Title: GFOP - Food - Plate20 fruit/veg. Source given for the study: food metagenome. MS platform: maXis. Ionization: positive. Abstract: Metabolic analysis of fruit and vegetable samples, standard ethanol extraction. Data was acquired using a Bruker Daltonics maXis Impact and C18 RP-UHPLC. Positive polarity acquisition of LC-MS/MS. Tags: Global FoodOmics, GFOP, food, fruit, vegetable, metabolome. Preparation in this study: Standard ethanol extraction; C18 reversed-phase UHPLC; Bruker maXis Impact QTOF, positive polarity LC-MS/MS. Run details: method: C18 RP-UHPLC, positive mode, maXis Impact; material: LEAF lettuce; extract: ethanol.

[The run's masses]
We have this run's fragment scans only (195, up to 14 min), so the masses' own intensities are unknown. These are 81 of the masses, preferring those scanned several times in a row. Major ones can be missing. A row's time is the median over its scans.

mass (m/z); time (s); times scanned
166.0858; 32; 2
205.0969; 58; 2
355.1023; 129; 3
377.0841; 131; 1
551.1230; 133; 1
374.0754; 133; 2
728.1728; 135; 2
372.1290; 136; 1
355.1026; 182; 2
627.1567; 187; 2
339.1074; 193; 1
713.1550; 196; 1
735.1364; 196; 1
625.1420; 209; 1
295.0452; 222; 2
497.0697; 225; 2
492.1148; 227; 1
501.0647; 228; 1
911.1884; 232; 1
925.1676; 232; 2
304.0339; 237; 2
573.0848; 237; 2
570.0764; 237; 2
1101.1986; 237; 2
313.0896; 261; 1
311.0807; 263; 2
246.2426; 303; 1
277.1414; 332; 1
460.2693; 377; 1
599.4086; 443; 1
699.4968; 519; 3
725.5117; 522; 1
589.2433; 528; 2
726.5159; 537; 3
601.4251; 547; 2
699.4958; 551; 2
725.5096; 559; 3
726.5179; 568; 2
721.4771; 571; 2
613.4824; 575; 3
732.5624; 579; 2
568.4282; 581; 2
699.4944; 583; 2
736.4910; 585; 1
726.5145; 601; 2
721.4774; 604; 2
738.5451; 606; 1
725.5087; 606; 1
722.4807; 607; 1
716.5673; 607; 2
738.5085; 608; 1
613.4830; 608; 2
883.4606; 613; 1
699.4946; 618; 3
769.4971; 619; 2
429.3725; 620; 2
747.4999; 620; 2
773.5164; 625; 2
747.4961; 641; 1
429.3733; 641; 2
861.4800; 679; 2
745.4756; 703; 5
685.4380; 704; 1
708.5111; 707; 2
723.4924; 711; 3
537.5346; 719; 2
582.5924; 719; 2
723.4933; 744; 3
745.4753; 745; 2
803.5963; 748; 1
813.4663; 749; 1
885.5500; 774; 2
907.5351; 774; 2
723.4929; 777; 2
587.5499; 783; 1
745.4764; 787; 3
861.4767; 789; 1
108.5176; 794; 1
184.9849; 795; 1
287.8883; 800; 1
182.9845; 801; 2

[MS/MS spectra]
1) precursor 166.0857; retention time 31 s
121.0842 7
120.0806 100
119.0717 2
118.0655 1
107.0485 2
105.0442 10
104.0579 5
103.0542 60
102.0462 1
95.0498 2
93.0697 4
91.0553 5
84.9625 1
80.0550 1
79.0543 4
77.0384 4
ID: C9H11NO2, seen as [M+H]+. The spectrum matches Phenylalanine, c1ccccc1CC(N)C(=O)O (MSI level 2).

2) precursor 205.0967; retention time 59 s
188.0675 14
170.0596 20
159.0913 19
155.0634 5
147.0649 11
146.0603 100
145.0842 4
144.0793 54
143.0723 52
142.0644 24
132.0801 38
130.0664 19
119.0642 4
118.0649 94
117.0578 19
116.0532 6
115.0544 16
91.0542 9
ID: Neutral formula C11H12N2O2 ([M+H]+); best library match Tryptophan, SMILES NC(Cc1c[nH]c2ccccc12)C(=O)O. Compound class: Indoles and derivatives.

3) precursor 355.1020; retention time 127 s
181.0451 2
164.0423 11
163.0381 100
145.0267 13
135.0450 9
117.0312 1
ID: Neutral formula C16H18O9 ([M+H]+); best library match Chlorogenic Acid, SMILES O=C(C=Cc1ccc(O)c(O)c1)OC1CC(O)(C(=O)O)CC(O)C1O. The isomer Cryptochlorogenic acid (O=C(C=Cc1ccc(O)c(O)c1)OC1C(O)CC(O)(C(=O)O)CC1O) fits about as well.

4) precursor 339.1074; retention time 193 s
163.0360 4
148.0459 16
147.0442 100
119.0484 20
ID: [M+H]+ of C16H18O8; best candidate, uncertain: O=C(C=Cc1ccc(O)cc1)OC1CC(O)(C(=O)O)CC(O)C1O. Estimated probability 0.51.
Possible structures for C16H18O8 [M+H]+ (probability):
0.51 O=C(C=Cc1ccc(O)cc1)OC1CC(O)(C(=O)O)CC(O)C1O
0.12 4-P-Coumaroylquinic acid, O=C(C=Cc1ccc(O)cc1)OC1C(O)CC(O)(C(=O)O)CC1O
0.37 other

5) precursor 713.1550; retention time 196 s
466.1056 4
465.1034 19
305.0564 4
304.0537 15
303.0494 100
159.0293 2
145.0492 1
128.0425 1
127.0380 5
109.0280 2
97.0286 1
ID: [M+H]+ of C30H32O20; a weak lead is O=C(O)CC(=O)OCC1OC(Oc2c(-c3ccc(OC4OC(CO)C(O)C(O)C4O)c(O)c3)oc3cc(O)cc(O)c3c2=O)C(O)C(O)C1O or something close to it. Estimated probability 0.53. Likely class: Flavonoids.
Possible structures for C30H32O20 [M+H]+ (probability):
0.13 O=C(O)CC(=O)OCC1OC(Oc2c(-c3ccc(OC4OC(CO)C(O)C(O)C4O)c(O)c3)oc3cc(O)cc(O)c3c2=O)C(O)C(O)C1O
0.87 other

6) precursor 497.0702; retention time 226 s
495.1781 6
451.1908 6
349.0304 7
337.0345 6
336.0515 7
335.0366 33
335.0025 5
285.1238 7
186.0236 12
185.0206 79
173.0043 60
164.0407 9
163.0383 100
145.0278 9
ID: Fragments: 185.0206 C9H6NaO3+, 173.0043 C4H6NaO6+, 163.0383 C9H7O3+. [M+Na]+ of C22H18O12: Chicoric acid, O=C(C=Cc1ccc(O)c(O)c1)OC(C(=O)O)C(OC(=O)C=Cc1ccc(O)c(O)c1)C(=O)O. Estimated probability 0.92.
Possible structures for C22H18O12 [M+Na]+ (probability):
0.92 Chicoric acid, O=C(C=Cc1ccc(O)c(O)c1)OC(C(=O)O)C(OC(=O)C=Cc1ccc(O)c(O)c1)C(=O)O
0.08 other

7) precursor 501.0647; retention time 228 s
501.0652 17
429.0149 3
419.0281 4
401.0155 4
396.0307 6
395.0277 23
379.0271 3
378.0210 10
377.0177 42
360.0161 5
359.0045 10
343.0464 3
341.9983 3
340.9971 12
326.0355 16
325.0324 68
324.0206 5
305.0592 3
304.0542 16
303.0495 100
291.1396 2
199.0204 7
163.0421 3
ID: [M+Na]+ of C21H18O13; a weak lead is Quercetin-3-O-glucuronide, O=C(O)C1OC(Oc2c(-c3ccc(O)c(O)c3)oc3cc(O)cc(O)c3c2=O)C(O)C(O)C1O or something close to it. Estimated probability 0.63. Likely class: Flavonoids.
Possible structures for C21H18O13 [M+Na]+ (probability):
0.30 Quercetin-3-O-glucuronide, O=C(O)C1OC(Oc2c(-c3ccc(O)c(O)c3)oc3cc(O)cc(O)c3c2=O)C(O)C(O)C1O
0.07 Hypolaetin 8-glucuronide, O=C(O)C1OC(Oc2c(O)cc(O)c3c(=O)cc(-c4ccc(O)c(O)c4)oc23)C(O)C(O)C1O
0.05 O=C(O)C1OC(Oc2cc3oc(-c4ccc(O)c(O)c4)cc(=O)c3c(O)c2O)C(O)C(O)C1O
0.58 other

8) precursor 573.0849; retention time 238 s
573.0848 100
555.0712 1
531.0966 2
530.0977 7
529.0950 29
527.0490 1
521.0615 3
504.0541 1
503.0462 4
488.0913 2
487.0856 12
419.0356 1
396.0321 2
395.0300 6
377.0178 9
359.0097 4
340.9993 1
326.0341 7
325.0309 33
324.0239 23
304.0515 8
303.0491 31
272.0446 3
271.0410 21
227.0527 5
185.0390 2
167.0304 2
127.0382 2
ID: Level 3: C24H22O15 | [M+Na]+ | Quercetin 3-O-malonylglucoside or isomer | O=C(O)CC(=O)OCC1OC(Oc2c(-c3ccc(O)c(O)c3)oc3cc(O)cc(O)c3c2=O)C(O)C(O)C1O

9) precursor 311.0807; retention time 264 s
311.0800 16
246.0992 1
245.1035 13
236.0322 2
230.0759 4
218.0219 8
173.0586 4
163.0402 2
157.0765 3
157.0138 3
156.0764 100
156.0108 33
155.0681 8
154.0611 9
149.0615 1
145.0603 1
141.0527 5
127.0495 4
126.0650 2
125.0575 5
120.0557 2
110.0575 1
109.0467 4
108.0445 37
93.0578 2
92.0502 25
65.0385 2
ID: Fragment formulas: 156.0764 C6H10N3O2+, 156.0108 C6H6NO2S+, 108.0445 C6H6NO+, 92.0502 C6H6N+. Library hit: Sulfadimethoxine; C12H14N4O4S; [M+H]+; COc1cc(NS(=O)(=O)c2ccc(N)cc2)nc(OC)n1. Could also be Sulfadoxine (COc1ncnc(NS(=O)(=O)c2ccc(N)cc2)c1OC).

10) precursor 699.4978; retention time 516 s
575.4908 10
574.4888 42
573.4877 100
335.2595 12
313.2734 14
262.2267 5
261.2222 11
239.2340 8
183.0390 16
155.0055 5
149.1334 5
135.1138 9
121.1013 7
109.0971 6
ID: [M+H]+ of C39H71O8P; a weak lead is CCC=CCC=CCC=CCCCCCCCC(=O)OC(COC(=O)CCCCCCCCCCCCCCC)COP(=O)(O)OCC or something close to it. Estimated probability 0.68.

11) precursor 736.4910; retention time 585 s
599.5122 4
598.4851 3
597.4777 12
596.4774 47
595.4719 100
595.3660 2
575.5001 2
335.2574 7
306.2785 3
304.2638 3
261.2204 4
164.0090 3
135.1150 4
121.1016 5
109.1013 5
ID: Fragments: 335.2574 C21H35O3+, 109.1013 C8H13+. PE 36:6, C41H70NO8P, [M+H]+; phosphatidylethanolamine by its class-specific fragments. Sum composition; the individual chains are not resolved.

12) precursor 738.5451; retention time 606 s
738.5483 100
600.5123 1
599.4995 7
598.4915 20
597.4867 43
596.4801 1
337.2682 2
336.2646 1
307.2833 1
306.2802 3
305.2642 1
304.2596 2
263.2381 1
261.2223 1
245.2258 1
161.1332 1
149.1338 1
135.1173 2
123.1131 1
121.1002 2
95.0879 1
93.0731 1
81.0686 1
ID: A weak lead: HexCer 34:1;O3, C40H77NO9, [M+Na]+. Another ion of the same compound would help confirm this. Estimated probability 0.60.

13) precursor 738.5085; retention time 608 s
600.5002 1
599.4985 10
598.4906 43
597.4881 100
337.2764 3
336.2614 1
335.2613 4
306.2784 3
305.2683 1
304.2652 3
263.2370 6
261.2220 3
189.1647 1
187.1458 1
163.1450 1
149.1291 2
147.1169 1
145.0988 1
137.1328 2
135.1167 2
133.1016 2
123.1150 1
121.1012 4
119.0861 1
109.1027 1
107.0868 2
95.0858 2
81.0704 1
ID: PE 36:5, C41H72NO8P, [M+H]+; phosphatidylethanolamine by its class-specific fragments.

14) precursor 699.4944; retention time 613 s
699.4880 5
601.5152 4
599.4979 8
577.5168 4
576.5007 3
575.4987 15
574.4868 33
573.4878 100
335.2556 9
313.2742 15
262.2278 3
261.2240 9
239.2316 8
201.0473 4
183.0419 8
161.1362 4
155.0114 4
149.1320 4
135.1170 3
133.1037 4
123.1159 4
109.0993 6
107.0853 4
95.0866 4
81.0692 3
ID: [M+H]+ of C39H71O8P; a weak lead is CCC=CCC=CCC=CCCCCCCCC(=O)OC(COC(=O)CCCCCCCCCCCCCCC)COP(=O)(O)OCC or something close to it. Estimated probability 0.68.

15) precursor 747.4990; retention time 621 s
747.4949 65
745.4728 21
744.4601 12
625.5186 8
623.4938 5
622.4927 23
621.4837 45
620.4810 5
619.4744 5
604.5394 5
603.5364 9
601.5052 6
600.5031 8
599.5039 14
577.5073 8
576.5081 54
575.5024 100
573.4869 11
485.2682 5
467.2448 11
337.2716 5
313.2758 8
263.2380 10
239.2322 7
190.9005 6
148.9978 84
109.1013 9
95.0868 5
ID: Assigned product ions: 263.2380 C18H31O+, 148.9978 C2H7NaO4P+. [M+Na]+ of C41H73O8P; a weak lead is CCCCCC=CCC=CCCCCCCCC(=O)OCC(COP(=O)(O)OCC)OC(=O)CCCCCCCC=CCC=CCCCCC or something close to it. Estimated probability 0.53.

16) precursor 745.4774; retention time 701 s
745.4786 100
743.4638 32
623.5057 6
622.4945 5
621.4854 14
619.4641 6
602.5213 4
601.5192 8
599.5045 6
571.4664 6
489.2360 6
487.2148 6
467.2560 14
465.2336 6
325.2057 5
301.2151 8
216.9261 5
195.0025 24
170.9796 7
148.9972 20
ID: Ion C41H71NaO8P+, likely [M+Na]+ of C41H71O8P; structure open. Estimated probability 0.86. Likely class: Glycerophospholipids. A better scan would help confirm this.

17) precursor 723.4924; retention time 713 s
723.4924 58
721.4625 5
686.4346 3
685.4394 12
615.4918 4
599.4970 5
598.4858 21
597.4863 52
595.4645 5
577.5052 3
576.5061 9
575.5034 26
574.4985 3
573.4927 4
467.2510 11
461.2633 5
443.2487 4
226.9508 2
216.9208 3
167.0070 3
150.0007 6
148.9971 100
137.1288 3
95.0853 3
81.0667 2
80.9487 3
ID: [M+Na]+ of C39H73O8P; a weak lead is CCCCCC=CCC=CCCCCCCCC(=O)OCC(COP(=O)(O)OCC)OC(=O)CCCCCCCCCCCCCCC or something close to it. Estimated probability 0.53. Likely class: Glycerophospholipids.

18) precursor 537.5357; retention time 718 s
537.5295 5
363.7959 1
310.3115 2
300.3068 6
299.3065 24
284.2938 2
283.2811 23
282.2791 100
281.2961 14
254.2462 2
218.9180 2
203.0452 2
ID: [M+H]+ of C34H68N2O2; a weak lead is N-[2-(hexadecanoylamino)ethyl]hexadecanamide, CCCCCCCCCCCCCCCC(=O)NCCNC(=O)CCCCCCCCCCCCCCC or something close to it. Estimated probability 0.68. Likely class: Fatty Acyls.

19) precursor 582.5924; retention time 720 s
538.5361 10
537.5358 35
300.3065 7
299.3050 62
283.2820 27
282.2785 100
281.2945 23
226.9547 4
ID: [M+NH4]+ of C36H72N2O2; probably N-[2-(hexadecanoylamino)ethyl]octadecanamide, CCCCCCCCCCCCCCCCCC(=O)NCCNC(=O)CCCCCCCCCCCCCCC or a near isomer. Estimated probability 0.74.

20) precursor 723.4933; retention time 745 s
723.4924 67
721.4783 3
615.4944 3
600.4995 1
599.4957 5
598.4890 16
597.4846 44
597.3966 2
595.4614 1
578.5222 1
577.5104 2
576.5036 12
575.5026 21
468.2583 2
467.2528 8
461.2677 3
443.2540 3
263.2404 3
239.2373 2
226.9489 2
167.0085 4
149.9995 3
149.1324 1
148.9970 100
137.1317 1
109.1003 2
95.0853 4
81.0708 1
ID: [M+Na]+ of C39H73O8P; a weak lead is CCCCCC=CCC=CCCCCCCCC(=O)OCC(COP(=O)(O)OCC)OC(=O)CCCCCCCCCCCCCCC or something close to it. Estimated probability 0.53. Likely class: Glycerophospholipids.

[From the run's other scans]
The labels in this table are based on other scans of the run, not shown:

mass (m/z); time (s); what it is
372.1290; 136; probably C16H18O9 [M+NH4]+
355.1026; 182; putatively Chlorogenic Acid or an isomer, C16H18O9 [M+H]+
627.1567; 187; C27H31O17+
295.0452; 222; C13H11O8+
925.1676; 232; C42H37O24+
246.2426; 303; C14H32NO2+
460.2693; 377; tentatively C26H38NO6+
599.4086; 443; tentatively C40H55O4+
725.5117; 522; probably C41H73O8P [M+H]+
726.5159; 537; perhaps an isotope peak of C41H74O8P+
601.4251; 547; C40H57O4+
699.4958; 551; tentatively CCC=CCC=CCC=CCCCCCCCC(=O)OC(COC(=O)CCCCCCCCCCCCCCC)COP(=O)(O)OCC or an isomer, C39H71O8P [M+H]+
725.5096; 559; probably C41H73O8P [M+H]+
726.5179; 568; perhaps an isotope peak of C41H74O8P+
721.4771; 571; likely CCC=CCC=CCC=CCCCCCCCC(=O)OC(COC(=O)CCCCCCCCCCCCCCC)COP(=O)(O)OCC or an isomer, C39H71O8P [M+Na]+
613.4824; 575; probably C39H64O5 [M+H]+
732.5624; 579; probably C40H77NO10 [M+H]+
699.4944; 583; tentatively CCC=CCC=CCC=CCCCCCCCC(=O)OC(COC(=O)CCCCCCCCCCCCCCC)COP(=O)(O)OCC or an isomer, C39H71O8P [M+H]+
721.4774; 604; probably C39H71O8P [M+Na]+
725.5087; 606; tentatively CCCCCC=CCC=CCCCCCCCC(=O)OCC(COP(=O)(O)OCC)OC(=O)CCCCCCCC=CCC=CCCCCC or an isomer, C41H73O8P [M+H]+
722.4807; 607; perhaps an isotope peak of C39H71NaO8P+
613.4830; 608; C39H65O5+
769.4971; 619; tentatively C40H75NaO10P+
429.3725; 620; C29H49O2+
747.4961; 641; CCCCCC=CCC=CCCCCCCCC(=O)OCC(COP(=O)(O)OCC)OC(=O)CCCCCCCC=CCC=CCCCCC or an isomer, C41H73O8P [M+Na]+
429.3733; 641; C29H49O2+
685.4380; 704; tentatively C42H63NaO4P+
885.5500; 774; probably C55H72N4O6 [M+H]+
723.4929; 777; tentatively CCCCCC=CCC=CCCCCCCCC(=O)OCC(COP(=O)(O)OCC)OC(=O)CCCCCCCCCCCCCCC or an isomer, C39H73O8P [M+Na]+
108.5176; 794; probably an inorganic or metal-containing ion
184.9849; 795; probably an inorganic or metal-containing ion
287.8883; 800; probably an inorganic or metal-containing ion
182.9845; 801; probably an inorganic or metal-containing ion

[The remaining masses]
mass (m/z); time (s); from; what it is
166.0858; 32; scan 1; putatively Phenylalanine, C9H11NO2 [M+H]+
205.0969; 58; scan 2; putatively Tryptophan, C11H12N2O2 [M+H]+
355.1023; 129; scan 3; putatively Chlorogenic Acid or an isomer, C16H18O9 [M+H]+
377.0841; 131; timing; probably [M+Na]+ of the molecule that gives 355.1023 (putatively Chlorogenic Acid or an isomer)
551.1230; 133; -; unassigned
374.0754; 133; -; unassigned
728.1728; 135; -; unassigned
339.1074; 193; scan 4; tentatively O=C(C=Cc1ccc(O)cc1)OC1CC(O)(C(=O)O)CC(O)C1O, C16H18O8 [M+H]+
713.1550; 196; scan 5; tentatively O=C(O)CC(=O)OCC1OC(Oc2c(-c3ccc(OC4OC(CO)C(O)C(O)C4O)c(O)c3)oc3cc(O)cc(O)c3c2=O)C(O)C(O)C1O or an isomer, C30H32O20 [M+H]+
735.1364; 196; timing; probably [M+Na]+ of the molecule that gives 713.1550 (C30H32O20)
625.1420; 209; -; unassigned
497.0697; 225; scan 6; Chicoric acid, C22H18O12 [M+Na]+
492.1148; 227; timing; probably [M+NH4]+ of the molecule that gives 497.0697 (Chicoric acid)
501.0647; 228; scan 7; tentatively Quercetin-3-O-glucuronide or an isomer, C21H18O13 [M+Na]+
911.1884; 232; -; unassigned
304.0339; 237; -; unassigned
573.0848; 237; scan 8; tentatively Quercetin 3-O-malonylglucoside or an isomer, C24H22O15 [M+Na]+
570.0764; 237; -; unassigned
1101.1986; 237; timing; probably [2M+H]+ of the molecule that gives 573.0848 (tentatively Quercetin 3-O-malonylglucoside or an isomer)
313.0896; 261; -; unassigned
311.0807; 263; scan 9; putatively Sulfadimethoxine or an isomer, C12H14N4O4S [M+H]+, often an added standard
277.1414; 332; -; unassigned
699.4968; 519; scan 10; tentatively CCC=CCC=CCC=CCCCCCCCC(=O)OC(COC(=O)CCCCCCCCCCCCCCC)COP(=O)(O)OCC or an isomer, C39H71O8P [M+H]+
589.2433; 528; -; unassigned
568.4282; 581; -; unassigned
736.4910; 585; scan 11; PE 36:6, C41H70NO8P [M+H]+
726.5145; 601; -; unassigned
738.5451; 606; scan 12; tentatively HexCer 34:1;O3, C40H77NO9 [M+Na]+
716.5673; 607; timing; probably [M+H]+ of the molecule that gives 738.5451 (tentatively HexCer 34:1;O3)
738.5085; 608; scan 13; PE 36:5, C41H72NO8P [M+H]+
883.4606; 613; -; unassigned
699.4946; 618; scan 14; tentatively CCC=CCC=CCC=CCCCCCCCC(=O)OC(COC(=O)CCCCCCCCCCCCCCC)COP(=O)(O)OCC or an isomer, C39H71O8P [M+H]+
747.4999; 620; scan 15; tentatively CCCCCC=CCC=CCCCCCCCC(=O)OCC(COP(=O)(O)OCC)OC(=O)CCCCCCCC=CCC=CCCCCC or an isomer, C41H73O8P [M+Na]+
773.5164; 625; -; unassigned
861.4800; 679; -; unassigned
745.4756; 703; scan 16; probably C41H71O8P [M+Na]+
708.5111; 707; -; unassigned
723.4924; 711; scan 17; tentatively CCCCCC=CCC=CCCCCCCCC(=O)OCC(COP(=O)(O)OCC)OC(=O)CCCCCCCCCCCCCCC or an isomer, C39H73O8P [M+Na]+
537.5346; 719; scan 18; tentatively N-[2-(hexadecanoylamino)ethyl]hexadecanamide or an isomer, C34H68N2O2 [M+H]+, usually a lab contaminant
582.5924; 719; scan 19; likely N-[2-(hexadecanoylamino)ethyl]octadecanamide or an isomer, C36H72N2O2 [M+NH4]+, usually a lab contaminant
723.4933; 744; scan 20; tentatively CCCCCC=CCC=CCCCCCCCC(=O)OCC(COP(=O)(O)OCC)OC(=O)CCCCCCCCCCCCCCC or an isomer, C39H73O8P [M+Na]+
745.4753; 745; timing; probably [M+2Na-H]+ of the molecule that gives 723.4933 (C39H73O8P)
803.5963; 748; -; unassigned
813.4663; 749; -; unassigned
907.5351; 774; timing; probably [M+Na]+ of the molecule that gives 885.5500 (C55H72N4O6)
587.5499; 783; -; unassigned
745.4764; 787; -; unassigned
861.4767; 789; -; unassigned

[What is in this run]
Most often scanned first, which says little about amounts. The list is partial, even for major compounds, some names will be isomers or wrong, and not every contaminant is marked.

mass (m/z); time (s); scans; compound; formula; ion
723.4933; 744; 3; tentatively CCCCCC=CCC=CCCCCCCCC(=O)OCC(COP(=O)(O)OCC)OC(=O)CCCCCCCCCCCCCCC or an isomer; C39H73O8P; [M+Na]+
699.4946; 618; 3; tentatively CCC=CCC=CCC=CCCCCCCCC(=O)OC(COC(=O)CCCCCCCCCCCCCCC)COP(=O)(O)OCC or an isomer; C39H71O8P; [M+H]+
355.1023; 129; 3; putatively Chlorogenic Acid or an isomer; C16H18O9; [M+H]+
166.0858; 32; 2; putatively Phenylalanine; C9H11NO2; [M+H]+
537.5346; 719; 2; tentatively N-[2-(hexadecanoylamino)ethyl]hexadecanamide or an isomer, usually a lab contaminant; C34H68N2O2; [M+H]+
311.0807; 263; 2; putatively Sulfadimethoxine or an isomer, often an added standard; C12H14N4O4S; [M+H]+
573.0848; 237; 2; tentatively Quercetin 3-O-malonylglucoside or an isomer; C24H22O15; [M+Na]+
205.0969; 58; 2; putatively Tryptophan; C11H12N2O2; [M+H]+
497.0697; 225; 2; Chicoric acid; C22H18O12; [M+Na]+
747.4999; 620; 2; tentatively CCCCCC=CCC=CCCCCCCCC(=O)OCC(COP(=O)(O)OCC)OC(=O)CCCCCCCC=CCC=CCCCCC or an isomer; C41H73O8P; [M+Na]+
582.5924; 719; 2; likely N-[2-(hexadecanoylamino)ethyl]octadecanamide or an isomer, usually a lab contaminant; C36H72N2O2; [M+NH4]+
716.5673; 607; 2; tentatively HexCer 34:1;O3; C40H77NO9; probably [M+H]+
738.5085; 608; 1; PE 36:5; C41H72NO8P; [M+H]+
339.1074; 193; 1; tentatively O=C(C=Cc1ccc(O)cc1)OC1CC(O)(C(=O)O)CC(O)C1O; C16H18O8; [M+H]+
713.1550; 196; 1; tentatively O=C(O)CC(=O)OCC1OC(Oc2c(-c3ccc(OC4OC(CO)C(O)C(O)C4O)c(O)c3)oc3cc(O)cc(O)c3c2=O)C(O)C(O)C1O or an isomer; C30H32O20; [M+H]+
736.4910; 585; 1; PE 36:6; C41H70NO8P; [M+H]+
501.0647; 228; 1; tentatively Quercetin-3-O-glucuronide or an isomer; C21H18O13; [M+Na]+